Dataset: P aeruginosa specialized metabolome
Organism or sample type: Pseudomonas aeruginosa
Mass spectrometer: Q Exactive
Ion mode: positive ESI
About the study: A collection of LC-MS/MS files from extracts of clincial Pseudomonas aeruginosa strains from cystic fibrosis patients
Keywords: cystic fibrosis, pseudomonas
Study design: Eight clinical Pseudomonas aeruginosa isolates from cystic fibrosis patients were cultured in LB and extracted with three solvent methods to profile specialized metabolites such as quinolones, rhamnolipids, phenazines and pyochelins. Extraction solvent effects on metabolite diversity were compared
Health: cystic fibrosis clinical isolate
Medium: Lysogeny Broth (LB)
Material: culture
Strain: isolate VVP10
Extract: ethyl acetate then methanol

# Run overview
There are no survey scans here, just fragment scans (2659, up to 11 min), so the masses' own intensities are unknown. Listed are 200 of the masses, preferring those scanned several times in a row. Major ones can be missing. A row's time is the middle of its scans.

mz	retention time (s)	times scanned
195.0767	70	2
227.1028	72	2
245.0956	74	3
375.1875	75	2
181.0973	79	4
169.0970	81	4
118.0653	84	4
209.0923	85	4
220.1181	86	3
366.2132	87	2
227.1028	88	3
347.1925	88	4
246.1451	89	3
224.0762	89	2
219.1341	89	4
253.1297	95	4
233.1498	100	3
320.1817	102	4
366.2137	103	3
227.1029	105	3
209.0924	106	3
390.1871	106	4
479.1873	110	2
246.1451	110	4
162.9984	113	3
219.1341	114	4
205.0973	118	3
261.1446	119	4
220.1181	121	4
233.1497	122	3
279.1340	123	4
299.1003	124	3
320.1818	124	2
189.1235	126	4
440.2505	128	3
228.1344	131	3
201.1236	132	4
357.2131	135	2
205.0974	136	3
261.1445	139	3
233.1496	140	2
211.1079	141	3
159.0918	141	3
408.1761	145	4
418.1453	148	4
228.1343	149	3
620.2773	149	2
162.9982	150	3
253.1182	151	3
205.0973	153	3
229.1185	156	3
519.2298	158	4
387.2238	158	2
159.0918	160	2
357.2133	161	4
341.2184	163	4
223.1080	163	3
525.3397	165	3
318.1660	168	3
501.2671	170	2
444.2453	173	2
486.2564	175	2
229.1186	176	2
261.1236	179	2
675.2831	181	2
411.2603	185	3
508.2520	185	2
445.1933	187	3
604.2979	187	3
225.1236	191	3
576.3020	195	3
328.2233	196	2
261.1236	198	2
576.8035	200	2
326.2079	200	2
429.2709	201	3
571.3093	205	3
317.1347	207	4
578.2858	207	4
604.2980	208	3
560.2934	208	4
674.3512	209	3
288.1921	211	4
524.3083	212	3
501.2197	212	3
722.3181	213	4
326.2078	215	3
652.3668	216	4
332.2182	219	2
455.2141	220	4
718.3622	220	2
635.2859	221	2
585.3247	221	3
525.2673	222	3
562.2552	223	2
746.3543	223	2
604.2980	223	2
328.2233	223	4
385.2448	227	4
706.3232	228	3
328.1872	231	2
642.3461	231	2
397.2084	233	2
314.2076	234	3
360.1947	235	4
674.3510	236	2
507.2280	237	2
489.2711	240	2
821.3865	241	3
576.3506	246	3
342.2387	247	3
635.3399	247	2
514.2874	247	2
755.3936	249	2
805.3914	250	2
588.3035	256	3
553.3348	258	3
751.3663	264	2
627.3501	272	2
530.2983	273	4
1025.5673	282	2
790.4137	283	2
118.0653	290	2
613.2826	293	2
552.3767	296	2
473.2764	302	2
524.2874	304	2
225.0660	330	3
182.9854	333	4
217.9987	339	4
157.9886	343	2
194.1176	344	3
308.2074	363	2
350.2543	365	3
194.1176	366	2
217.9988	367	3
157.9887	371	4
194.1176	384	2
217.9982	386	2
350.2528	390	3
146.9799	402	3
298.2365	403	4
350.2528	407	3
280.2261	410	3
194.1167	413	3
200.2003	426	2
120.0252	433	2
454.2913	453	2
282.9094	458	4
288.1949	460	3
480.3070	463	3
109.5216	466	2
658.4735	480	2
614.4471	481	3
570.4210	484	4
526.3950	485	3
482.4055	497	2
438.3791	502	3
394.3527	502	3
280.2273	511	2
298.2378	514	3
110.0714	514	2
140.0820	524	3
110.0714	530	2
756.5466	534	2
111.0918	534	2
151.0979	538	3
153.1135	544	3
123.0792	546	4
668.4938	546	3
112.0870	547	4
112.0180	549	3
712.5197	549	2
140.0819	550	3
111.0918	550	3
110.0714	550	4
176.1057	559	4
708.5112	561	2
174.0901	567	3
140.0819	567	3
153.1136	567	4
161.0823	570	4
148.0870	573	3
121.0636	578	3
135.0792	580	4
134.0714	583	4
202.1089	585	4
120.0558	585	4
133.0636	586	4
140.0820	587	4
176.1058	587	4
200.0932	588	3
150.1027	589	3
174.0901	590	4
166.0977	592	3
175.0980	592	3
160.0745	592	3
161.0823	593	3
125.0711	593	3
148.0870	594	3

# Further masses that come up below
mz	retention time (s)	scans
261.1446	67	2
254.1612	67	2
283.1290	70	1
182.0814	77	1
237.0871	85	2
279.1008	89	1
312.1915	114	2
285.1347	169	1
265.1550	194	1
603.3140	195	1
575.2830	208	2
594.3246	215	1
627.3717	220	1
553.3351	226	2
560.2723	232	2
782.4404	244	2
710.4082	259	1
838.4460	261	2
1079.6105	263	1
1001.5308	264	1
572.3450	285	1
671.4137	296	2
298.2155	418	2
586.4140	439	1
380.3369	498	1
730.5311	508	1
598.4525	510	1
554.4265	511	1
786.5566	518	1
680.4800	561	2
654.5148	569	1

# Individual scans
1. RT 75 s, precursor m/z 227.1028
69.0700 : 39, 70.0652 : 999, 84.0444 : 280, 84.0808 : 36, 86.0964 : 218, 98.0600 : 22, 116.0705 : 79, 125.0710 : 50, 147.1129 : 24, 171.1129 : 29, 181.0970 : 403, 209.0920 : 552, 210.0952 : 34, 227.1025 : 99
[M+H]+ of C10H14N2O4; a weak lead is Cyclo(Pro-Glu), O=C(O)CCC1NC(=O)C2CCCN2C1=O or something close to it. Confidence 0.63. Likely class: Carboxylic acids and derivatives.
Assigned peaks:
  m/z 227.1025 C10H15N2O4+ (precursor)
  m/z 209.0920 C10H13N2O3+ (H2O lost)
  m/z 181.0970 C9H13N2O2+ (CH2O2 lost)
  m/z 125.0710 C6H9N2O+ (C4H6O3 lost)
  m/z 116.0705 C5H10NO2+ (C5H5NO2 lost)
  m/z 86.0964 C5H12N+ (C5H3NO4 lost)
  m/z 84.0444 C4H6NO+ (C6H9NO3 lost)
  m/z 70.0652 C4H8N+ (C6H7NO4 lost)

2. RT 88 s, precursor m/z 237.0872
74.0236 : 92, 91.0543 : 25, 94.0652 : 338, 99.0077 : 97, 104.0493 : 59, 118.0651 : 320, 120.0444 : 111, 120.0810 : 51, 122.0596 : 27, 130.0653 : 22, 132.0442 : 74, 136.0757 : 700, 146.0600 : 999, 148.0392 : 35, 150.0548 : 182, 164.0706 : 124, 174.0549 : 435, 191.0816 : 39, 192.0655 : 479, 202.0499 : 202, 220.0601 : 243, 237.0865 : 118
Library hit: Formylkynurenine; C11H12N2O4; [M+H]+; NC(CC(=O)c1ccccc1NC=O)C(=O)O. A positional isomer or stereoisomer could give the same spectrum.
Assigned peaks:
  m/z 237.0865 C11H13N2O4+ (precursor)
  m/z 220.0601 C11H10NO4+ (NH3 lost)
  m/z 202.0499 C11H8NO3+ (H2O + NH3 lost)
  m/z 192.0655 C10H10NO3+ (CH3NO lost)
  m/z 191.0816 C10H11N2O2+ (CH2O2 lost)
  m/z 174.0549 C10H8NO2+ (CH5NO2 lost)
  m/z 164.0706 C9H10NO2+ (C2H3NO2 lost)
  m/z 150.0548 C8H8NO2+ (C3H5NO2 lost)
  m/z 148.0392 C8H6NO2+ (C3H7NO2 lost)
  m/z 146.0600 C9H8NO+ (C2H5NO3 lost)
  m/z 136.0757 C8H10NO+ (C3H3NO3 lost)
  m/z 132.0442 C8H6NO+ (C3H7NO3 lost)
  m/z 130.0653 C9H8N+ (C2H5NO4 lost)
  m/z 122.0596 C7H8NO+ (C4H5NO3 lost)
  m/z 120.0444 C7H6NO+ (C4H7NO3 lost)
  m/z 118.0651 C8H8N+ (C3H5NO4 lost)
  m/z 104.0493 C7H6N+ (C4H7NO4 lost)
  m/z 99.0077 C4H3O3+ (C7H10N2O lost)
  m/z 94.0652 C6H8N+ (C5H5NO4 lost)
  m/z 91.0543 C7H7+ (C4H6N2O4 lost)
  m/z 74.0236 C2H4NO2+ (C9H9NO2 lost)

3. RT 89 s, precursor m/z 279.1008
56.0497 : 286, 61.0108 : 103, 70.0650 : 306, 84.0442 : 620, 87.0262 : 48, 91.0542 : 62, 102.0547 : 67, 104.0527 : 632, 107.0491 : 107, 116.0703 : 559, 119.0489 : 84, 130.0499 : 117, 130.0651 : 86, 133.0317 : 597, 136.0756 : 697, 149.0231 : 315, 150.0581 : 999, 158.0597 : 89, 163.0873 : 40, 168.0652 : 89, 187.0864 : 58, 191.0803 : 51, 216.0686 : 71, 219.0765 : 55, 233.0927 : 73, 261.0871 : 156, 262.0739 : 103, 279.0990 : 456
[M+H]+ of C10H18N2O5S; best candidate, uncertain: gamma-Glutamylmethionine, CSCCC(NC(=O)CCC(N)C(=O)O)C(=O)O. Confidence 0.58.
Ranked candidates for C10H18N2O5S [M+H]+:
  58% gamma-Glutamylmethionine, CSCCC(NC(=O)CCC(N)C(=O)O)C(=O)O
  42% none of these
Assigned peaks:
  m/z 279.0990 C10H19N2O5S+ (precursor)
  m/z 262.0739 C10H16NO5S+ (NH3 lost)
  m/z 216.0686 C9H14NO3S+ (CH5NO2 lost)
  m/z 168.0652 C8H10NO3+
  m/z 163.0873 C9H11N2O+
  m/z 150.0581 C5H12NO2S+ (C5H7NO3 lost)
  m/z 149.0231 C8H5O3+
  m/z 136.0756 C8H10NO+
  m/z 133.0317 C5H9O2S+ (C5H10N2O3 lost)
  m/z 130.0651 C9H8N+
  m/z 130.0499 C5H8NO3+ (C5H11NO2S lost)
  m/z 119.0489 C8H7O+
  m/z 116.0703 C5H10NO2+ (C5H9NO3S lost)
  m/z 107.0491 C7H7O+
  m/z 104.0527 C4H10NS+ (C6H9NO5 lost)
  m/z 102.0547 C4H8NO2+ (C6H11NO3S lost)
  m/z 91.0542 C7H7+
  m/z 87.0262 C4H7S+ (C6H12N2O5 lost)
  m/z 84.0442 C4H6NO+ (C6H13NO4S lost)
  m/z 70.0650 C4H8N+
  m/z 61.0108 C2H5S+
  m/z 56.0497 C3H6N+

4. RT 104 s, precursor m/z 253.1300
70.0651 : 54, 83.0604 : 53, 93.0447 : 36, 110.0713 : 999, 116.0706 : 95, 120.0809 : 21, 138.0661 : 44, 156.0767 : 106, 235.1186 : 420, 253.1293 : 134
[M+H]+ of C11H16N4O3; a weak lead is Histidylproline, NC(Cc1c[nH]cn1)C(=O)N1CCCC1C(=O)O or something close to it. Confidence 0.54. Likely class: Carboxylic acids and derivatives.
Assigned peaks:
  m/z 253.1293 C11H17N4O3+ (precursor)
  m/z 235.1186 C11H15N4O2+ (H2O lost)
  m/z 156.0767 C6H10N3O2+ (C5H7NO lost)
  m/z 138.0661 C6H8N3O+ (C5H9NO2 lost)
  m/z 116.0706 C5H10NO2+ (C6H7N3O lost)
  m/z 110.0713 C5H8N3+ (C6H9NO3 lost)
  m/z 83.0604 C4H7N2+ (C7H10N2O3 lost)
  m/z 70.0651 C4H8N+ (C7H9N3O3 lost)

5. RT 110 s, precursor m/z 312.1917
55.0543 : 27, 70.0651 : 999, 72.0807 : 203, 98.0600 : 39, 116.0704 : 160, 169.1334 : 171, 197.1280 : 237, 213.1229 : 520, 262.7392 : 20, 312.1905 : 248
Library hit: Val-pro-pro; C15H25N3O4; [M+H]+; CC(C)C(N)C(=O)N1CCCC1C(=O)N1CCCC1C(=O)O.
Assigned peaks:
  m/z 312.1905 C15H26N3O4+ (precursor)
  m/z 213.1229 C10H17N2O3+ (C5H9NO lost)
  m/z 197.1280 C10H17N2O2+ (C5H9NO2 lost)
  m/z 169.1334 C9H17N2O+ (C6H9NO3 lost)
  m/z 116.0704 C5H10NO2+ (C10H16N2O2 lost)
  m/z 72.0807 C4H10N+ valine immonium
  m/z 70.0651 C4H8N+ pyrrolinium (proline/pyrrolidine immonium)

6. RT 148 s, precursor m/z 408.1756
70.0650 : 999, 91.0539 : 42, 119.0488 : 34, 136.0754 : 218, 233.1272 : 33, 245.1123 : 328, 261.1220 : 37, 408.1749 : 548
Likely Tyr-Pro-Glu, NC(Cc1ccc(O)cc1)C(=O)N1CCCC1C(=O)NC(CCC(=O)O)C(=O)O or a close isomer (C19H25N3O7, [M+H]+). Confidence 0.77. Likely class: Polypeptides.
Assigned peaks:
  m/z 408.1749 C19H26N3O7+ (precursor)
  m/z 245.1123 C10H17N2O5+ (C9H9NO2 lost)
  m/z 136.0754 C8H10NO+
  m/z 91.0539 C7H7+
  m/z 70.0650 C4H8N+

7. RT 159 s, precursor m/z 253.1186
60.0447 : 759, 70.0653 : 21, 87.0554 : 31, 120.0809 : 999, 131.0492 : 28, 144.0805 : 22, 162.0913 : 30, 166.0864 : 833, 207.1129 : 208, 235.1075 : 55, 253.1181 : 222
Formula C12H16N2O4, ion [M+H]+. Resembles Ser-phe (NC(CO)C(=O)NC(Cc1ccccc1)C(=O)O) but not peak for peak; possibly an isomer. Class: Carboxylic acids and derivatives.
Assigned peaks:
  m/z 253.1181 C12H17N2O4+ (precursor)
  m/z 235.1075 C12H15N2O3+ (H2O lost)
  m/z 207.1129 C11H15N2O2+ (CH2O2 lost)
  m/z 166.0864 C9H12NO2+ (C3H5NO2 lost)
  m/z 162.0913 C10H12NO+ (C2H5NO3 lost)
  m/z 144.0805 C10H10N+ (C2H7NO4 lost)
  m/z 131.0492 C9H7O+ (C3H10N2O3 lost)
  m/z 120.0809 C8H10N+ (C4H7NO4 lost)
  m/z 87.0554 C3H7N2O+ (C9H10O3 lost)
  m/z 70.0653 C4H8N+ (C8H9NO4 lost)
  m/z 60.0447 C2H6NO+ (C10H11NO3 lost)

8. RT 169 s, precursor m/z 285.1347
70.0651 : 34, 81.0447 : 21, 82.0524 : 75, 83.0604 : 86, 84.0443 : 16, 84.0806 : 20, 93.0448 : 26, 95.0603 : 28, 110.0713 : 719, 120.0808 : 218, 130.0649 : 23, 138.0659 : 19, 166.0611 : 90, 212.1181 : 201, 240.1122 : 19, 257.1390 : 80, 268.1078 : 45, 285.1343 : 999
Likely CYCLO(-HIS-PHE), O=C1NC(Cc2cnc[nH]2)C(=O)NC1Cc1ccccc1 or a close isomer (C15H16N4O2, [M+H]+). Confidence 0.71. Likely class: Carboxylic acids and derivatives.
Assigned peaks:
  m/z 285.1343 C15H17N4O2+ (precursor)
  m/z 268.1078 C15H14N3O2+ (NH3 lost)
  m/z 257.1390 C14H17N4O+ (CO lost)
  m/z 212.1181 C13H14N3+ (C2H3NO2 lost)
  m/z 166.0611 C7H8N3O2+ (C8H9N lost)
  m/z 120.0808 C8H10N+ (C7H7N3O2 lost)
  m/z 110.0713 C5H8N3+ (C10H9NO2 lost)
  m/z 83.0604 C4H7N2+
  m/z 70.0651 C4H8N+

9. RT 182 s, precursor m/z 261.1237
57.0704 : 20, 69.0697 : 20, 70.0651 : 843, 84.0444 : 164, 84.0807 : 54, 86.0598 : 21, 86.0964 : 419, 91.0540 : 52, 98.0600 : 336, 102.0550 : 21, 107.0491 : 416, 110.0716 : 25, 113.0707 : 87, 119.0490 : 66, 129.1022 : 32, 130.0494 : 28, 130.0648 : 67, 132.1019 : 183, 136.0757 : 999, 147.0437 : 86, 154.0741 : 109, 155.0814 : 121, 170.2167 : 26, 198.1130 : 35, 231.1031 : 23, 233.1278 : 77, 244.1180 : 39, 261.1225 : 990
Level 3: C14H16N2O3 | [M+H]+ | cyclo(tyrosyl-prolyl) or isomer | O=C1C(Cc2ccc(O)cc2)N=C(O)C2CCCN12.
Assigned peaks:
  m/z 261.1225 C14H17N2O3+ (precursor)
  m/z 233.1278 C13H17N2O2+ (CO lost)
  m/z 155.0814 C7H11N2O2+ (C7H6O lost)
  m/z 154.0741 C7H10N2O2+•
  m/z 147.0437 C9H7O2+ (C5H10N2O lost)
  m/z 136.0757 C8H10NO+ (C6H7NO2 lost)
  m/z 119.0490 C8H7O+ (C6H10N2O2 lost)
  m/z 113.0707 C5H9N2O+ (C9H8O2 lost)
  m/z 107.0491 C7H7O+ (C7H10N2O2 lost)
  m/z 98.0600 C5H8NO+ (C9H9NO2 lost)
  m/z 70.0651 C4H8N+ (C10H9NO3 lost)

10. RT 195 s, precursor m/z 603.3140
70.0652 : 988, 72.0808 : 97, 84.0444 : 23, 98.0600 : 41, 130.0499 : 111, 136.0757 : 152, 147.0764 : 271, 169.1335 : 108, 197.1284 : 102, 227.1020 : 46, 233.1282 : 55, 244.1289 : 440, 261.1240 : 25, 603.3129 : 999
Likely CC(C)C(N)C(=O)N1CCCC1C(=O)NC(Cc1ccc(O)cc1)C(=O)N1CCCC1C(=O)NC(CCC(N)=O)C(=O)O or a close isomer (C29H42N6O8, [M+H]+). Confidence 0.77. Likely class: Polypeptides.
Assigned peaks:
  m/z 603.3129 C29H43N6O8+ (precursor)
  m/z 244.1289 C10H18N3O4+
  m/z 233.1282 C13H17N2O2+
  m/z 227.1020 C10H15N2O4+
  m/z 197.1284 C10H17N2O2+
  m/z 169.1335 C9H17N2O+
  m/z 147.0764 C5H11N2O3+
  m/z 136.0757 C8H10NO+
  m/z 130.0499 C5H8NO3+
  m/z 98.0600 C5H8NO+
  m/z 72.0808 C4H10N+
  m/z 70.0652 C4H8N+

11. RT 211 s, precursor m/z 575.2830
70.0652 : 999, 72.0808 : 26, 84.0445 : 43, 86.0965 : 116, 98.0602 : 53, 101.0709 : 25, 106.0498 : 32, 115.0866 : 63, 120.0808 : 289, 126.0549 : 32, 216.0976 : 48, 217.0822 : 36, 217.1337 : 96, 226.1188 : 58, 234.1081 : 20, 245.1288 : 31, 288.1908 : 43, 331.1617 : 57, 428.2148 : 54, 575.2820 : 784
Likely NC(=O)CCC(NC(=O)C1CCCN1C(=O)C1CCCN1C(=O)C(N)Cc1ccccc1)C(=O)NC(CO)C(=O)O or a close isomer (C27H38N6O8, [M+H]+). Confidence 0.73. Likely class: Polypeptides.
Assigned peaks:
  m/z 575.2820 C27H39N6O8+ (precursor)
  m/z 428.2148 C18H30N5O7+ (C9H9NO lost)
  m/z 331.1617 C13H23N4O6+
  m/z 288.1908 C13H26N3O4+
  m/z 226.1188 C10H16N3O3+
  m/z 217.1337 C13H17N2O+
  m/z 216.0976 C8H14N3O4+
  m/z 120.0808 C8H10N+
  m/z 115.0866 C5H11N2O+
  m/z 98.0602 C5H8NO+
  m/z 86.0965 C5H12N+
  m/z 84.0445 C4H6NO+
  m/z 70.0652 C4H8N+

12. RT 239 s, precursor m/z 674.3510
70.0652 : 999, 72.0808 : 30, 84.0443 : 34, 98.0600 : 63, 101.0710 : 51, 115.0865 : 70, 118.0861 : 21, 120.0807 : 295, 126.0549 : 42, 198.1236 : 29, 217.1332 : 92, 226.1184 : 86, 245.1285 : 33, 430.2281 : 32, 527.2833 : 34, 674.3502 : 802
[M+H]+ of C32H47N7O9; a weak lead is CC(C)C(NC(=O)C(CO)NC(=O)C(CCC(N)=O)NC(=O)C1CCCN1C(=O)C1CCCN1C(=O)C(N)Cc1ccccc1)C(=O)O or something close to it. Confidence 0.70. Likely class: Polypeptides.
Assigned peaks:
  m/z 674.3502 C32H48N7O9+ (precursor)
  m/z 226.1184 C10H16N3O3+
  m/z 217.1332 C13H17N2O+
  m/z 126.0549 C6H8NO2+
  m/z 120.0807 C8H10N+
  m/z 115.0865 C5H11N2O+
  m/z 101.0710 C4H9N2O+
  m/z 98.0600 C5H8NO+
  m/z 70.0652 C4H8N+

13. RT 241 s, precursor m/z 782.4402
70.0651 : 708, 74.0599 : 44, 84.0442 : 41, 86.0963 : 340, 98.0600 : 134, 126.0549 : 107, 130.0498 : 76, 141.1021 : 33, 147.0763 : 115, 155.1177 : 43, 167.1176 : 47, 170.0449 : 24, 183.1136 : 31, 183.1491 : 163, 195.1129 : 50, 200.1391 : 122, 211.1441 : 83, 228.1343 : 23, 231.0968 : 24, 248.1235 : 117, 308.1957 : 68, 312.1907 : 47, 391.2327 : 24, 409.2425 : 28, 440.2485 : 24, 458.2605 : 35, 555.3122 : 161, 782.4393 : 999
[M+H]+ of C35H59N9O11; a weak lead is CCC(C)C(NC(=O)C(N)CC(N)=O)C(=O)N1CCCC1C(=O)N1CCCC1C(=O)NC(CC(C)C)C(=O)NC(C(=O)NC(CCC(N)=O)C(=O)O)C(C)O or something close to it. Confidence 0.51. Likely class: Polypeptides.
Ranked candidates for C35H59N9O11 [M+H]+:
  10% CCC(C)C(NC(=O)C(N)CC(N)=O)C(=O)N1CCCC1C(=O)N1CCCC1C(=O)NC(CC(C)C)C(=O)NC(C(=O)NC(CCC(N)=O)C(=O)O)C(C)O
  90% none of these
Assigned peaks:
  m/z 782.4393 C35H60N9O11+ (precursor)
  m/z 248.1235 C9H18N3O5+
  m/z 211.1441 C11H19N2O2+
  m/z 200.1391 C9H18N3O2+
  m/z 195.1129 C10H15N2O2+
  m/z 183.1491 C10H19N2O+
  m/z 183.1136 C9H15N2O2+
  m/z 167.1176 C9H15N2O+
  m/z 155.1177 C8H15N2O+
  m/z 147.0763 C5H11N2O3+
  m/z 141.1021 C7H13N2O+
  m/z 130.0498 C5H8NO3+
  m/z 126.0549 C6H8NO2+
  m/z 98.0600 C5H8NO+
  m/z 86.0963 C5H12N+
  m/z 84.0442 C4H6NO+
  m/z 74.0599 C3H8NO+
  m/z 70.0651 C4H8N+

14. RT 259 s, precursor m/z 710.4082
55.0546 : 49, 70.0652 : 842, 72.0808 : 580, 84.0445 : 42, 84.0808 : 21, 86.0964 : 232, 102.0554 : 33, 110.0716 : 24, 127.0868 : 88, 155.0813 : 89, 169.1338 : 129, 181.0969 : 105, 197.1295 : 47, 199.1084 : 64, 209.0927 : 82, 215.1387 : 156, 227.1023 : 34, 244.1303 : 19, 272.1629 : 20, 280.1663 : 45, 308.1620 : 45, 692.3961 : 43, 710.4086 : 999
Likely CC(C)CC(NC(=O)C(NC(=O)C1CCCN1C(=O)C(N)CCC(=O)O)C(C)C)C(=O)NCC(=O)N1CCCC1C(=O)NC(C(=O)O)C(C)C or a close isomer (C33H55N7O10, [M+H]+). Confidence 0.73.
Assigned peaks:
  m/z 710.4086 C33H56N7O10+ (precursor)
  m/z 692.3961 C33H54N7O9+ (H2O lost)
  m/z 308.1620 C16H18N7+
  m/z 280.1663 C14H22N3O3+
  m/z 215.1387 C10H19N2O3+
  m/z 209.0927 C10H13N2O3+
  m/z 199.1084 C9H15N2O3+
  m/z 181.0969 C9H13N2O2+
  m/z 169.1338 C9H17N2O+
  m/z 155.0813 C7H11N2O2+
  m/z 127.0868 C6H11N2O+
  m/z 86.0964 C5H12N+
  m/z 84.0445 C4H6NO+
  m/z 72.0808 C4H10N+
  m/z 70.0652 C4H8N+
  m/z 55.0546 C4H7+

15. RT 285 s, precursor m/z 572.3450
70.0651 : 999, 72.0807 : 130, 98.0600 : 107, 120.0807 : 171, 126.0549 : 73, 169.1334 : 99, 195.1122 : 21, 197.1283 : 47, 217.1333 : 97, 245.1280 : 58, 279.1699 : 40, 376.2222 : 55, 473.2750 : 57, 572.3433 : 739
[M+H]+ of C30H45N5O6; a weak lead is CC(C)CC(NC(=O)C(Cc1ccccc1)NC(=O)C1CCCN1C(=O)C1CCCN1C(=O)C(N)C(C)C)C(=O)O or something close to it. Confidence 0.60. Likely class: Polypeptides.
Assigned peaks:
  m/z 572.3433 C30H46N5O6+ (precursor)
  m/z 473.2750 C25H37N4O5+ (C5H9NO lost)
  m/z 376.2222 C20H30N3O4+ (C10H16N2O2 lost)
  m/z 279.1699 C15H23N2O3+
  m/z 245.1280 C14H17N2O2+
  m/z 217.1333 C13H17N2O+
  m/z 197.1283 C10H17N2O2+
  m/z 169.1334 C9H17N2O+
  m/z 126.0549 C6H8NO2+
  m/z 120.0807 C8H10N+
  m/z 98.0600 C5H8NO+
  m/z 72.0807 C4H10N+
  m/z 70.0651 C4H8N+

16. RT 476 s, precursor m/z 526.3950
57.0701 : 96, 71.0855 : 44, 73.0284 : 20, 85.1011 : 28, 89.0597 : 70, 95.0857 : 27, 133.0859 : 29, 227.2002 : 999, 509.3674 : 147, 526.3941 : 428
Likely CCCCCCCCCCCC(=O)OCCOCCOCCOCCOCCOCCOCCO or a close isomer (C26H52O9, [M+NH4]+). Confidence 0.75. Likely class: Fatty Acyls.
Assigned peaks:
  m/z 526.3941 C26H56NO9+ (precursor)
  m/z 509.3674 C26H53O9+ (NH3 lost)
  m/z 227.2002 C14H27O2+
  m/z 89.0597 C4H9O2+
  m/z 71.0855 C5H11+
  m/z 57.0701 C4H9+

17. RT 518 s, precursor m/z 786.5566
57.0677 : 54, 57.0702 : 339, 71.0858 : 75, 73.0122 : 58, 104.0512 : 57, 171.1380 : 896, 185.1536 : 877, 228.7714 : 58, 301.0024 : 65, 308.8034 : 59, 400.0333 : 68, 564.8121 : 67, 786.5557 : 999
Likely CCCCCCCCC(=O)OCCOCCOCCOCCOCCOCCOCCOCCOCCOCCOCCOC(=O)CCCCCCC (C39H76O14, [M+NH4]+). Confidence 0.76.
Ranked candidates for C39H76O14 [M+NH4]+:
  76% CCCCCCCCC(=O)OCCOCCOCCOCCOCCOCCOCCOCCOCCOCCOCCOC(=O)CCCCCCC
  5% CCCCCCCCC(=O)OCCOCCOCCOCCOCCOCCOCCOCCOCCOCCOCCOC(=O)C(CC)CCCC
  19% none of these
Assigned peaks:
  m/z 786.5557 C39H80NO14+ (precursor)
  m/z 185.1536 C11H21O2+
  m/z 171.1380 C10H19O2+
  m/z 71.0858 C5H11+
  m/z 57.0702 C4H9+

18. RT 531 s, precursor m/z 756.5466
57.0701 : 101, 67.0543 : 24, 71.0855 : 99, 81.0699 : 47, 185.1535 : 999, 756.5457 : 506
Likely CCCCCCCCC(=O)OCCOCCOCCOCCOCCOCCOCCOCCOCCOCCOC(=O)CCCCCCCC (C38H74O13, [M+NH4]+). Confidence 0.72. Likely class: Glycerolipids.
Ranked candidates for C38H74O13 [M+NH4]+:
  72% CCCCCCCCC(=O)OCCOCCOCCOCCOCCOCCOCCOCCOCCOCCOC(=O)CCCCCCCC
  28% none of these
Assigned peaks:
  m/z 756.5457 C38H78NO13+ (precursor)
  m/z 185.1535 C11H21O2+
  m/z 81.0699 C6H9+
  m/z 71.0855 C5H11+
  m/z 57.0701 C4H9+

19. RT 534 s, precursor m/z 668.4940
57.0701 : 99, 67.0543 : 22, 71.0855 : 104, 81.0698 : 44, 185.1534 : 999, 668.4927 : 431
Likely CCCCCCCCC(=O)OCCOCCOCCOCCOCCOCCOCCOCCOC(=O)CCCCCCCC (C34H66O11, [M+NH4]+). Confidence 0.71.
Ranked candidates for C34H66O11 [M+NH4]+:
  71% CCCCCCCCC(=O)OCCOCCOCCOCCOCCOCCOCCOCCOC(=O)CCCCCCCC
  29% none of these
Assigned peaks:
  m/z 668.4927 C34H70NO11+ (precursor)
  m/z 185.1534 C11H21O2+
  m/z 81.0698 C6H9+
  m/z 71.0855 C5H11+
  m/z 57.0701 C4H9+

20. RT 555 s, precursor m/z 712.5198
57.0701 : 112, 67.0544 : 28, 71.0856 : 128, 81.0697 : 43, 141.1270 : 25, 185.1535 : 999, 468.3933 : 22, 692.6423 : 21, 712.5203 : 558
[M+NH4]+ of C36H70O12; best candidate, uncertain: CCCCCCCCC(=O)OCCOCCOCCOCCOCCOCCOCCOCCOCCOC(=O)CCCCCCCC. Confidence 0.68. Likely class: Glycerolipids.
Ranked candidates for C36H70O12 [M+NH4]+:
  68% CCCCCCCCC(=O)OCCOCCOCCOCCOCCOCCOCCOCCOCCOC(=O)CCCCCCCC
  32% none of these
Assigned peaks:
  m/z 712.5203 C36H74NO12+ (precursor)
  m/z 185.1535 C11H21O2+
  m/z 81.0697 C6H9+
  m/z 71.0856 C5H11+
  m/z 57.0701 C4H9+

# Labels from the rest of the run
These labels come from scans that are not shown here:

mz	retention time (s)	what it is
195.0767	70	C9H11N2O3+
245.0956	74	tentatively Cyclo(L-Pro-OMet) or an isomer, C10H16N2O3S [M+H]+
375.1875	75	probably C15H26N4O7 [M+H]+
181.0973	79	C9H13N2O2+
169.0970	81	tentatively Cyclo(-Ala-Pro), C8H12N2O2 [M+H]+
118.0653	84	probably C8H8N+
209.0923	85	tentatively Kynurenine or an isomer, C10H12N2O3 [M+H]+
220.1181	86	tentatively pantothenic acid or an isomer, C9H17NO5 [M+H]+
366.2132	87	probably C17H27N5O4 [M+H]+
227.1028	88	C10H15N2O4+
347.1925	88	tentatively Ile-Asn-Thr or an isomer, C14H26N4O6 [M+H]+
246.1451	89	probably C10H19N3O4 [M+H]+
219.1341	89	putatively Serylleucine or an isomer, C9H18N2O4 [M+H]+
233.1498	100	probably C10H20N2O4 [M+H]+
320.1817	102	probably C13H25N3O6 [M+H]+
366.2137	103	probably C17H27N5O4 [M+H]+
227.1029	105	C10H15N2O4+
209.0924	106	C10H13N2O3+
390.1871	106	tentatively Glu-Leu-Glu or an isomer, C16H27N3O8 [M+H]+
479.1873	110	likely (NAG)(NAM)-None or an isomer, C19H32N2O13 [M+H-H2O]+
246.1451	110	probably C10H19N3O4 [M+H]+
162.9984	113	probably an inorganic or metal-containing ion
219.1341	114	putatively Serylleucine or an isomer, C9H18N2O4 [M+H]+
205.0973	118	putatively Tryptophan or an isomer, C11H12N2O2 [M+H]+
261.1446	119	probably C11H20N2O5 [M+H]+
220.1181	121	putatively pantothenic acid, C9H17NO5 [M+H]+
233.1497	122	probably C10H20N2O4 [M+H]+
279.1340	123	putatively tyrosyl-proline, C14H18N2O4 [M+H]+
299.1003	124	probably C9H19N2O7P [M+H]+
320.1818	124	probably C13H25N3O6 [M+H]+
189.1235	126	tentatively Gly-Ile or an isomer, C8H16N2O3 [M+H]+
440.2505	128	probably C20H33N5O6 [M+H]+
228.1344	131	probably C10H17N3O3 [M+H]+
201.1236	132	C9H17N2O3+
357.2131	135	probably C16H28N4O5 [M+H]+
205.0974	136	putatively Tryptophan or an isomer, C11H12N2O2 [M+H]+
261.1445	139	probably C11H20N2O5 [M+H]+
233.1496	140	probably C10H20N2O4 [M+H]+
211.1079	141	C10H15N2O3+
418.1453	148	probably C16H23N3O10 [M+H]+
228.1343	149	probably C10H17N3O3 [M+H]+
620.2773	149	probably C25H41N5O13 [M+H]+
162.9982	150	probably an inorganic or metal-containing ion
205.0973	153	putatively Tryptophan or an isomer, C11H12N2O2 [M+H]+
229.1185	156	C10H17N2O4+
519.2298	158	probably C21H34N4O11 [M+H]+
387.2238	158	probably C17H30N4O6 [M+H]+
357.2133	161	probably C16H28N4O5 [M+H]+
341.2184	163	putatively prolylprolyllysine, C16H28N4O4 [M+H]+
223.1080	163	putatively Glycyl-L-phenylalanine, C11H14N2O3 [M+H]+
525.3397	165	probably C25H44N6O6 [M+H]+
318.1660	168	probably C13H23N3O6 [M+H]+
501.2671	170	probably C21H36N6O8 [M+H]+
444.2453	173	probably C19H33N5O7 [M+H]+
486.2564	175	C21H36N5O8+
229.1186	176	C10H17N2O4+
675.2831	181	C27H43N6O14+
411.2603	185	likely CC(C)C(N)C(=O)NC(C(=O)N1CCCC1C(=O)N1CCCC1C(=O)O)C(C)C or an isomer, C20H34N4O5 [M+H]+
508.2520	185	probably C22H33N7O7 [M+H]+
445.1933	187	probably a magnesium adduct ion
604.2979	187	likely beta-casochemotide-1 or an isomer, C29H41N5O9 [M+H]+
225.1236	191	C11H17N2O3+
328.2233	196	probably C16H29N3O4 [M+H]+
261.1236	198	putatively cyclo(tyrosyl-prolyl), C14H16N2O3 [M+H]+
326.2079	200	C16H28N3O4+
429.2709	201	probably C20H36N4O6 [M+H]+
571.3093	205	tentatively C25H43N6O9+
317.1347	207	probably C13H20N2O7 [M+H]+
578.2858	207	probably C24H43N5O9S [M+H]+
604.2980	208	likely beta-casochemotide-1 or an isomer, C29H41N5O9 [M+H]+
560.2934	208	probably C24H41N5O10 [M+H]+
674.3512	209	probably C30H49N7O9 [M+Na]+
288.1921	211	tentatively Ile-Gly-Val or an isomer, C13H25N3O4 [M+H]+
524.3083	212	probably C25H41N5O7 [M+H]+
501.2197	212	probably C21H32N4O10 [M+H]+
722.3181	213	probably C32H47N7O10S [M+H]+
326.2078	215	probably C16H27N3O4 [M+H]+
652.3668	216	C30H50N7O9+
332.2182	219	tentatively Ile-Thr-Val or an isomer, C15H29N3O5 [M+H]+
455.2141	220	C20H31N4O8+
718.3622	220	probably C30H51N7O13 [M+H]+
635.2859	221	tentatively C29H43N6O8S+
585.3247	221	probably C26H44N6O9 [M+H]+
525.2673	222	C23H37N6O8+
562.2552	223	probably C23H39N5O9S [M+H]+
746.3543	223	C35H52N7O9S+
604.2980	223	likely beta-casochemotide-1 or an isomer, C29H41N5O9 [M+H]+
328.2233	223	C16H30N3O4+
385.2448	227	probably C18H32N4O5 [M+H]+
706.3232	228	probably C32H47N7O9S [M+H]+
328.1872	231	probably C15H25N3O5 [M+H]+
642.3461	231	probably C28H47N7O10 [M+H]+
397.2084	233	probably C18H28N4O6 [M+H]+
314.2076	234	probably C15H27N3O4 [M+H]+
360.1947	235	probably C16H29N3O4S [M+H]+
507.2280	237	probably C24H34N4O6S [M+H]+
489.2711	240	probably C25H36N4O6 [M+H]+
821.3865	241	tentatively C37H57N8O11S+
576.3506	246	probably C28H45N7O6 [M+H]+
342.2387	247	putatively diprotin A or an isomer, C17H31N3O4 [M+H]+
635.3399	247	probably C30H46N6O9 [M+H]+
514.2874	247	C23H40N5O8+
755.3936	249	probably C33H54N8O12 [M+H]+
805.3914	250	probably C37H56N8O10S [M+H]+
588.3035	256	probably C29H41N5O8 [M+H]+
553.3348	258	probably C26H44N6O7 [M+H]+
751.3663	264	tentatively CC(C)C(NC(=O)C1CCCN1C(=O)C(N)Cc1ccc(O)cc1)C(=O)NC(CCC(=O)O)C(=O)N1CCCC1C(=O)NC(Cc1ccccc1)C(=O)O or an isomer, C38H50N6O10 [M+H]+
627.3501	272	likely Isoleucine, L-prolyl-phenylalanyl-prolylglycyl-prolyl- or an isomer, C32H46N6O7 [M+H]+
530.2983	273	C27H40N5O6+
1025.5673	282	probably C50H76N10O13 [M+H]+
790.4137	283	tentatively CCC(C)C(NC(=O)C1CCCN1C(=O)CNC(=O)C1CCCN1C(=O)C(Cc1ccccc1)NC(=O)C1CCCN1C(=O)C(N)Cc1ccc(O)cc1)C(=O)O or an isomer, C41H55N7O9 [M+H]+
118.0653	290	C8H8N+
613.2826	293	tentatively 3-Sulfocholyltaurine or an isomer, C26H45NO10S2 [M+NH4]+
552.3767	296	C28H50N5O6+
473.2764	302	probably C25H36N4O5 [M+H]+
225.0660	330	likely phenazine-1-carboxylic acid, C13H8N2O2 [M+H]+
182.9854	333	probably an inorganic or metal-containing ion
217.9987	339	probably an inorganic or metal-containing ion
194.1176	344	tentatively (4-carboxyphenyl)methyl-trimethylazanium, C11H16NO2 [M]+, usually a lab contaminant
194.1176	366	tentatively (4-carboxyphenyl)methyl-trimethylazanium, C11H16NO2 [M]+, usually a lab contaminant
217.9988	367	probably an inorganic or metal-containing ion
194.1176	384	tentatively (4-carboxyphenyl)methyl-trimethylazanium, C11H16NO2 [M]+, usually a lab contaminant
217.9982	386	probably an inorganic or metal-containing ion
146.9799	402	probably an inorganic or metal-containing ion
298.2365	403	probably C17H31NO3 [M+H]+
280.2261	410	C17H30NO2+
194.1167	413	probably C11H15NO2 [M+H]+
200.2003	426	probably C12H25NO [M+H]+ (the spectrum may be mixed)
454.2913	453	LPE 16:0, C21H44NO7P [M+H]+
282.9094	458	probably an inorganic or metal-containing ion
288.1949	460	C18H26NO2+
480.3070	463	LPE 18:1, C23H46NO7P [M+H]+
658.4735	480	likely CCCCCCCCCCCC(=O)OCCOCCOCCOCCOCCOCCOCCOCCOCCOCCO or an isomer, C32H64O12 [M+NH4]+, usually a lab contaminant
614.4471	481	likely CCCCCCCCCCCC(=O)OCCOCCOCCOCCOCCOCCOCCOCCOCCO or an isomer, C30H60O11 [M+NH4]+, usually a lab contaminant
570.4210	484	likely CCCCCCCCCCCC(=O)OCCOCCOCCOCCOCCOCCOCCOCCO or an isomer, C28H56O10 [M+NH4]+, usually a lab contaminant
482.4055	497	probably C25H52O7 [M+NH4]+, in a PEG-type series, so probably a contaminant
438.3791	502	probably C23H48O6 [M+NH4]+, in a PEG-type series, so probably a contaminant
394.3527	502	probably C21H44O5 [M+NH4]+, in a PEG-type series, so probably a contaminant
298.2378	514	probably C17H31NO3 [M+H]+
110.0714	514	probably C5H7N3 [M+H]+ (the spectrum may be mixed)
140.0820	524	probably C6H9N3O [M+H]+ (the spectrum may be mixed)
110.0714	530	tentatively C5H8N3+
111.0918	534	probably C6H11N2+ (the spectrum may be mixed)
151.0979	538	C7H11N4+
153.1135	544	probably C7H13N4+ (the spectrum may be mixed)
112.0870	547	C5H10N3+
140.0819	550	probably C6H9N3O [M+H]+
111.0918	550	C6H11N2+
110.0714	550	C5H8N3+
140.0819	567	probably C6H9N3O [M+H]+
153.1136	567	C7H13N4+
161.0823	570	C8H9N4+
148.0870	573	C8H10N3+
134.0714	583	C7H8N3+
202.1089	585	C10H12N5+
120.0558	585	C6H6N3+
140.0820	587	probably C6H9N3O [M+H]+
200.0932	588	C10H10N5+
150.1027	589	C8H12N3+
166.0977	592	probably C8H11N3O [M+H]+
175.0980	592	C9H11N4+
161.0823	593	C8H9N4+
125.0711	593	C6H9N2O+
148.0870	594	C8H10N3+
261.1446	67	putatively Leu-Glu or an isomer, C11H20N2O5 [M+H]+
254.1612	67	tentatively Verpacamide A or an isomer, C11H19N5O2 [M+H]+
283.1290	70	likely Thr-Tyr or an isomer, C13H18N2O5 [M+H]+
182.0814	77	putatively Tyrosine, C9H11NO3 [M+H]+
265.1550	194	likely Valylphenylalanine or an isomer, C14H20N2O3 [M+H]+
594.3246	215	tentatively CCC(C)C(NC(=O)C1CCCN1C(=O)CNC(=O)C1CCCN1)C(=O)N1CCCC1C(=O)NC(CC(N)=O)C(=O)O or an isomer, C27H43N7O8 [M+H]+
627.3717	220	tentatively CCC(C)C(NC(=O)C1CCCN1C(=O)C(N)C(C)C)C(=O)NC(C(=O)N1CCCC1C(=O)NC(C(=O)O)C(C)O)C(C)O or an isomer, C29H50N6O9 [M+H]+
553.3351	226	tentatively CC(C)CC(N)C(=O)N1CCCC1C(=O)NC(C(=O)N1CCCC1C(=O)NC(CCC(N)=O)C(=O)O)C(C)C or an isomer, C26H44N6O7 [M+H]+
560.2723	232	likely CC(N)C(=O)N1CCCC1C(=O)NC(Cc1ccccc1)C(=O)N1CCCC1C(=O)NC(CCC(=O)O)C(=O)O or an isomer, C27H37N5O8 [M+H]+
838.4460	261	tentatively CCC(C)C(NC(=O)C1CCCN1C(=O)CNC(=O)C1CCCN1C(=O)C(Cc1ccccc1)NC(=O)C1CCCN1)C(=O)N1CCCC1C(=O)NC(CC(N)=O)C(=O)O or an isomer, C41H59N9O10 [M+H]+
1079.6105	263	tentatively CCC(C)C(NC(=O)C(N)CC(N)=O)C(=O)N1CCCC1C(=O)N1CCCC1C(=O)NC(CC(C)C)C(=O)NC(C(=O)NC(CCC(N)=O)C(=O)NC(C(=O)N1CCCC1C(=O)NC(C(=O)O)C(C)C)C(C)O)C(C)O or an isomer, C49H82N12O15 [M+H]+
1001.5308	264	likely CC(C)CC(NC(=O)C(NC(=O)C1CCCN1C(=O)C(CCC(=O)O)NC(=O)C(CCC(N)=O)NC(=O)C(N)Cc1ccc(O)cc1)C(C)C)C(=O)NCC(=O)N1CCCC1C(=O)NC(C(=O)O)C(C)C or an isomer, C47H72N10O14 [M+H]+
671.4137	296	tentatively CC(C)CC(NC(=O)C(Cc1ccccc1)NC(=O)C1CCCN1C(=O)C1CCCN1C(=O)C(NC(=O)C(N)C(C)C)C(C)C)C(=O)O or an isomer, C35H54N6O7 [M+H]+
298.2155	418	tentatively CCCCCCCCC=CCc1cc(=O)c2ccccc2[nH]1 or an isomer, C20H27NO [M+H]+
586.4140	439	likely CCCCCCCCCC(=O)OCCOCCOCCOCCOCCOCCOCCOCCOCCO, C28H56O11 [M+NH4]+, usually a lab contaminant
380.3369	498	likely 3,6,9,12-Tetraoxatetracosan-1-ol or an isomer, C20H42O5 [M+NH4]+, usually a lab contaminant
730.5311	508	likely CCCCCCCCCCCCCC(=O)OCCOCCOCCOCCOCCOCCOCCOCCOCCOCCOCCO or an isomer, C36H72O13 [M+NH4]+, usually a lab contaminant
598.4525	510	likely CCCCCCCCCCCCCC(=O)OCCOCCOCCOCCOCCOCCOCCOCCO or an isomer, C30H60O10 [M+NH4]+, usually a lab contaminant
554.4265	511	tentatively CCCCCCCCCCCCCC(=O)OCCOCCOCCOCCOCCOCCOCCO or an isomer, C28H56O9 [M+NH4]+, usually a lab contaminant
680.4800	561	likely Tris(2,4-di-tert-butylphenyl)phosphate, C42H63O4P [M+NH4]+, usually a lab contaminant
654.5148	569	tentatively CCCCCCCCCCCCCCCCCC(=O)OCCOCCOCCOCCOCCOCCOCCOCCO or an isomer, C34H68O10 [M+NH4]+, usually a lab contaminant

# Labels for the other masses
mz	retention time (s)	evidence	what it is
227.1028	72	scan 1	tentatively Cyclo(Pro-Glu) or an isomer, C10H14N2O4 [M+H]+
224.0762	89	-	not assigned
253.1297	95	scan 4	tentatively Histidylproline or an isomer, C11H16N4O3 [M+H]+
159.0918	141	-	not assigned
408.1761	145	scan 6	likely Tyr-Pro-Glu or an isomer, C19H25N3O7 [M+H]+
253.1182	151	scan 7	tentatively Ser-phe or an isomer, C12H16N2O4 [M+H]+
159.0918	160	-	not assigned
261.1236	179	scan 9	tentatively cyclo(tyrosyl-prolyl) or an isomer, C14H16N2O3 [M+H]+
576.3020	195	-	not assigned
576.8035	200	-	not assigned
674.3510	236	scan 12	tentatively CC(C)C(NC(=O)C(CO)NC(=O)C(CCC(N)=O)NC(=O)C1CCCN1C(=O)C1CCCN1C(=O)C(N)Cc1ccccc1)C(=O)O or an isomer, C32H47N7O9 [M+H]+
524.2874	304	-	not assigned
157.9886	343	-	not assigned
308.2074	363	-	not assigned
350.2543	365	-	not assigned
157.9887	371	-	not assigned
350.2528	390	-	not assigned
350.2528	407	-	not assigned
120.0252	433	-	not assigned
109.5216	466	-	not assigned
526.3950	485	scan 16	likely CCCCCCCCCCCC(=O)OCCOCCOCCOCCOCCOCCOCCO or an isomer, C26H52O9 [M+NH4]+, usually a lab contaminant
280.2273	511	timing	probably [M+H-H2O]+ of the molecule that gives 298.2378 (C17H31NO3)
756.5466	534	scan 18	likely CCCCCCCCC(=O)OCCOCCOCCOCCOCCOCCOCCOCCOCCOCCOC(=O)CCCCCCCC, C38H74O13 [M+NH4]+, usually a lab contaminant
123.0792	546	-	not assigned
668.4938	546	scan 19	likely CCCCCCCCC(=O)OCCOCCOCCOCCOCCOCCOCCOCCOC(=O)CCCCCCCC, C34H66O11 [M+NH4]+, usually a lab contaminant
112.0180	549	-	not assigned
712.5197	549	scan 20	tentatively CCCCCCCCC(=O)OCCOCCOCCOCCOCCOCCOCCOCCOCCOC(=O)CCCCCCCC, C36H70O12 [M+NH4]+, usually a lab contaminant
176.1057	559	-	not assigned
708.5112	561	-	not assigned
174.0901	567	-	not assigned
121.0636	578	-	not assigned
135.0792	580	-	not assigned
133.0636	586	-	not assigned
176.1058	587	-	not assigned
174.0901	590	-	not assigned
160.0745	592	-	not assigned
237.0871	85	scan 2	putatively Formylkynurenine, C11H12N2O4 [M+H]+
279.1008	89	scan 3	tentatively gamma-Glutamylmethionine, C10H18N2O5S [M+H]+
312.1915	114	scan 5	putatively Val-pro-pro, C15H25N3O4 [M+H]+
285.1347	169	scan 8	likely CYCLO(-HIS-PHE) or an isomer, C15H16N4O2 [M+H]+
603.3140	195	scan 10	likely CC(C)C(N)C(=O)N1CCCC1C(=O)NC(Cc1ccc(O)cc1)C(=O)N1CCCC1C(=O)NC(CCC(N)=O)C(=O)O or an isomer, C29H42N6O8 [M+H]+
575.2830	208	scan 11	likely NC(=O)CCC(NC(=O)C1CCCN1C(=O)C1CCCN1C(=O)C(N)Cc1ccccc1)C(=O)NC(CO)C(=O)O or an isomer, C27H38N6O8 [M+H]+
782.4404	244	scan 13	tentatively CCC(C)C(NC(=O)C(N)CC(N)=O)C(=O)N1CCCC1C(=O)N1CCCC1C(=O)NC(CC(C)C)C(=O)NC(C(=O)NC(CCC(N)=O)C(=O)O)C(C)O or an isomer, C35H59N9O11 [M+H]+
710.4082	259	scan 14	likely CC(C)CC(NC(=O)C(NC(=O)C1CCCN1C(=O)C(N)CCC(=O)O)C(C)C)C(=O)NCC(=O)N1CCCC1C(=O)NC(C(=O)O)C(C)C or an isomer, C33H55N7O10 [M+H]+
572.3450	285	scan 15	tentatively CC(C)CC(NC(=O)C(Cc1ccccc1)NC(=O)C1CCCN1C(=O)C1CCCN1C(=O)C(N)C(C)C)C(=O)O or an isomer, C30H45N5O6 [M+H]+
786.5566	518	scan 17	likely CCCCCCCCC(=O)OCCOCCOCCOCCOCCOCCOCCOCCOCCOCCOCCOC(=O)CCCCCCC, C39H76O14 [M+NH4]+, usually a lab contaminant

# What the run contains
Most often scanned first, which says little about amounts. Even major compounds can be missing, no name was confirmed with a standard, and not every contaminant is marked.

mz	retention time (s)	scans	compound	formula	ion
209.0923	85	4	tentatively Kynurenine or an isomer	C10H12N2O3	[M+H]+
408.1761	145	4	likely Tyr-Pro-Glu or an isomer	C19H25N3O7	[M+H]+
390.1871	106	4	tentatively Glu-Leu-Glu or an isomer	C16H27N3O8	[M+H]+
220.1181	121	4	putatively pantothenic acid	C9H17NO5	[M+H]+
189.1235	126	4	tentatively Gly-Ile or an isomer	C8H16N2O3	[M+H]+
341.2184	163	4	putatively prolylprolyllysine	C16H28N4O4	[M+H]+
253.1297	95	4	tentatively Histidylproline or an isomer	C11H16N4O3	[M+H]+
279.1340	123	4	putatively tyrosyl-proline	C14H18N2O4	[M+H]+
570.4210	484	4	likely CCCCCCCCCCCC(=O)OCCOCCOCCOCCOCCOCCOCCOCCO or an isomer, usually a lab contaminant	C28H56O10	[M+NH4]+
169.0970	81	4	tentatively Cyclo(-Ala-Pro)	C8H12N2O2	[M+H]+
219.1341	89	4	putatively Serylleucine or an isomer	C9H18N2O4	[M+H]+
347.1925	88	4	tentatively Ile-Asn-Thr or an isomer	C14H26N4O6	[M+H]+
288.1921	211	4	tentatively Ile-Gly-Val or an isomer	C13H25N3O4	[M+H]+
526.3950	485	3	likely CCCCCCCCCCCC(=O)OCCOCCOCCOCCOCCOCCOCCO or an isomer, usually a lab contaminant	C26H52O9	[M+NH4]+
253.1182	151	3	tentatively Ser-phe or an isomer	C12H16N2O4	[M+H]+
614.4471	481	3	likely CCCCCCCCCCCC(=O)OCCOCCOCCOCCOCCOCCOCCOCCOCCO or an isomer, usually a lab contaminant	C30H60O11	[M+NH4]+
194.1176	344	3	tentatively (4-carboxyphenyl)methyl-trimethylazanium, usually a lab contaminant	C11H16NO2	[M]+
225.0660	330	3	likely phenazine-1-carboxylic acid	C13H8N2O2	[M+H]+
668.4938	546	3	likely CCCCCCCCC(=O)OCCOCCOCCOCCOCCOCCOCCOCCOC(=O)CCCCCCCC, usually a lab contaminant	C34H66O11	[M+NH4]+
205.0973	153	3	putatively Tryptophan or an isomer	C11H12N2O2	[M+H]+
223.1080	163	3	putatively Glycyl-L-phenylalanine	C11H14N2O3	[M+H]+
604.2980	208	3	likely beta-casochemotide-1 or an isomer	C29H41N5O9	[M+H]+
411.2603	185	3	likely CC(C)C(N)C(=O)NC(C(=O)N1CCCC1C(=O)N1CCCC1C(=O)O)C(C)C or an isomer	C20H34N4O5	[M+H]+
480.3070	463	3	LPE 18:1	C23H46NO7P	[M+H]+
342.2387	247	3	putatively diprotin A or an isomer	C17H31N3O4	[M+H]+
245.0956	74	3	tentatively Cyclo(L-Pro-OMet) or an isomer	C10H16N2O3S	[M+H]+
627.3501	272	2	likely Isoleucine, L-prolyl-phenylalanyl-prolylglycyl-prolyl- or an isomer	C32H46N6O7	[M+H]+
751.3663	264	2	tentatively CC(C)C(NC(=O)C1CCCN1C(=O)C(N)Cc1ccc(O)cc1)C(=O)NC(CCC(=O)O)C(=O)N1CCCC1C(=O)NC(Cc1ccccc1)C(=O)O or an isomer	C38H50N6O10	[M+H]+
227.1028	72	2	tentatively Cyclo(Pro-Glu) or an isomer	C10H14N2O4	[M+H]+
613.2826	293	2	tentatively 3-Sulfocholyltaurine or an isomer	C26H45NO10S2	[M+NH4]+
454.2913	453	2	LPE 16:0	C21H44NO7P	[M+H]+
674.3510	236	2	tentatively CC(C)C(NC(=O)C(CO)NC(=O)C(CCC(N)=O)NC(=O)C1CCCN1C(=O)C1CCCN1C(=O)C(N)Cc1ccccc1)C(=O)O or an isomer	C32H47N7O9	[M+H]+
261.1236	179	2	tentatively cyclo(tyrosyl-prolyl) or an isomer	C14H16N2O3	[M+H]+
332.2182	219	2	tentatively Ile-Thr-Val or an isomer	C15H29N3O5	[M+H]+
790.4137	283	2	tentatively CCC(C)C(NC(=O)C1CCCN1C(=O)CNC(=O)C1CCCN1C(=O)C(Cc1ccccc1)NC(=O)C1CCCN1C(=O)C(N)Cc1ccc(O)cc1)C(=O)O or an isomer	C41H55N7O9	[M+H]+
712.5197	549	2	tentatively CCCCCCCCC(=O)OCCOCCOCCOCCOCCOCCOCCOCCOCCOC(=O)CCCCCCCC, usually a lab contaminant	C36H70O12	[M+NH4]+
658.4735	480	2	likely CCCCCCCCCCCC(=O)OCCOCCOCCOCCOCCOCCOCCOCCOCCOCCO or an isomer, usually a lab contaminant	C32H64O12	[M+NH4]+
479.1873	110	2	likely (NAG)(NAM)-None or an isomer	C19H32N2O13	[M+H-H2O]+
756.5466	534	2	likely CCCCCCCCC(=O)OCCOCCOCCOCCOCCOCCOCCOCCOCCOCCOC(=O)CCCCCCCC, usually a lab contaminant	C38H74O13	[M+NH4]+
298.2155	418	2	tentatively CCCCCCCCC=CCc1cc(=O)c2ccccc2[nH]1 or an isomer	C20H27NO	[M+H]+
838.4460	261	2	tentatively CCC(C)C(NC(=O)C1CCCN1C(=O)CNC(=O)C1CCCN1C(=O)C(Cc1ccccc1)NC(=O)C1CCCN1)C(=O)N1CCCC1C(=O)NC(CC(N)=O)C(=O)O or an isomer	C41H59N9O10	[M+H]+
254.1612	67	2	tentatively Verpacamide A or an isomer	C11H19N5O2	[M+H]+
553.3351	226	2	tentatively CC(C)CC(N)C(=O)N1CCCC1C(=O)NC(C(=O)N1CCCC1C(=O)NC(CCC(N)=O)C(=O)O)C(C)C or an isomer	C26H44N6O7	[M+H]+
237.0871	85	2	putatively Formylkynurenine	C11H12N2O4	[M+H]+
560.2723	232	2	likely CC(N)C(=O)N1CCCC1C(=O)NC(Cc1ccccc1)C(=O)N1CCCC1C(=O)NC(CCC(=O)O)C(=O)O or an isomer	C27H37N5O8	[M+H]+
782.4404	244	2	tentatively CCC(C)C(NC(=O)C(N)CC(N)=O)C(=O)N1CCCC1C(=O)N1CCCC1C(=O)NC(CC(C)C)C(=O)NC(C(=O)NC(CCC(N)=O)C(=O)O)C(C)O or an isomer	C35H59N9O11	[M+H]+
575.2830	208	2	likely NC(=O)CCC(NC(=O)C1CCCN1C(=O)C1CCCN1C(=O)C(N)Cc1ccccc1)C(=O)NC(CO)C(=O)O or an isomer	C27H38N6O8	[M+H]+
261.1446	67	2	putatively Leu-Glu or an isomer	C11H20N2O5	[M+H]+
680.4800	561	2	likely Tris(2,4-di-tert-butylphenyl)phosphate, usually a lab contaminant	C42H63O4P	[M+NH4]+
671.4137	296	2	tentatively CC(C)CC(NC(=O)C(Cc1ccccc1)NC(=O)C1CCCN1C(=O)C1CCCN1C(=O)C(NC(=O)C(N)C(C)C)C(C)C)C(=O)O or an isomer	C35H54N6O7	[M+H]+
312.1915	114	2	putatively Val-pro-pro	C15H25N3O4	[M+H]+
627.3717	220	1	tentatively CCC(C)C(NC(=O)C1CCCN1C(=O)C(N)C(C)C)C(=O)NC(C(=O)N1CCCC1C(=O)NC(C(=O)O)C(C)O)C(C)O or an isomer	C29H50N6O9	[M+H]+
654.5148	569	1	tentatively CCCCCCCCCCCCCCCCCC(=O)OCCOCCOCCOCCOCCOCCOCCOCCO or an isomer, usually a lab contaminant	C34H68O10	[M+NH4]+
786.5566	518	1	likely CCCCCCCCC(=O)OCCOCCOCCOCCOCCOCCOCCOCCOCCOCCOCCOC(=O)CCCCCCC, usually a lab contaminant	C39H76O14	[M+NH4]+
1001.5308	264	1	likely CC(C)CC(NC(=O)C(NC(=O)C1CCCN1C(=O)C(CCC(=O)O)NC(=O)C(CCC(N)=O)NC(=O)C(N)Cc1ccc(O)cc1)C(C)C)C(=O)NCC(=O)N1CCCC1C(=O)NC(C(=O)O)C(C)C or an isomer	C47H72N10O14	[M+H]+
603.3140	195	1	likely CC(C)C(N)C(=O)N1CCCC1C(=O)NC(Cc1ccc(O)cc1)C(=O)N1CCCC1C(=O)NC(CCC(N)=O)C(=O)O or an isomer	C29H42N6O8	[M+H]+
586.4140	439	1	likely CCCCCCCCCC(=O)OCCOCCOCCOCCOCCOCCOCCOCCOCCO, usually a lab contaminant	C28H56O11	[M+NH4]+
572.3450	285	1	tentatively CC(C)CC(NC(=O)C(Cc1ccccc1)NC(=O)C1CCCN1C(=O)C1CCCN1C(=O)C(N)C(C)C)C(=O)O or an isomer	C30H45N5O6	[M+H]+
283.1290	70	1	likely Thr-Tyr or an isomer	C13H18N2O5	[M+H]+
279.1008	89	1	tentatively gamma-Glutamylmethionine	C10H18N2O5S	[M+H]+
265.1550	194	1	likely Valylphenylalanine or an isomer	C14H20N2O3	[M+H]+
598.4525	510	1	likely CCCCCCCCCCCCCC(=O)OCCOCCOCCOCCOCCOCCOCCOCCO or an isomer, usually a lab contaminant	C30H60O10	[M+NH4]+
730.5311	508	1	likely CCCCCCCCCCCCCC(=O)OCCOCCOCCOCCOCCOCCOCCOCCOCCOCCOCCO or an isomer, usually a lab contaminant	C36H72O13	[M+NH4]+
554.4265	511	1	tentatively CCCCCCCCCCCCCC(=O)OCCOCCOCCOCCOCCOCCOCCO or an isomer, usually a lab contaminant	C28H56O9	[M+NH4]+
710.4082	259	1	likely CC(C)CC(NC(=O)C(NC(=O)C1CCCN1C(=O)C(N)CCC(=O)O)C(C)C)C(=O)NCC(=O)N1CCCC1C(=O)NC(C(=O)O)C(C)C or an isomer	C33H55N7O10	[M+H]+
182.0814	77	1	putatively Tyrosine	C9H11NO3	[M+H]+
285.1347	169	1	likely CYCLO(-HIS-PHE) or an isomer	C15H16N4O2	[M+H]+
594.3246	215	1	tentatively CCC(C)C(NC(=O)C1CCCN1C(=O)CNC(=O)C1CCCN1)C(=O)N1CCCC1C(=O)NC(CC(N)=O)C(=O)O or an isomer	C27H43N7O8	[M+H]+
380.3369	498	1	likely 3,6,9,12-Tetraoxatetracosan-1-ol or an isomer, usually a lab contaminant	C20H42O5	[M+NH4]+
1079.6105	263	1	tentatively CCC(C)C(NC(=O)C(N)CC(N)=O)C(=O)N1CCCC1C(=O)N1CCCC1C(=O)NC(CC(C)C)C(=O)NC(C(=O)NC(CCC(N)=O)C(=O)NC(C(=O)N1CCCC1C(=O)NC(C(=O)O)C(C)C)C(C)O)C(C)O or an isomer	C49H82N12O15	[M+H]+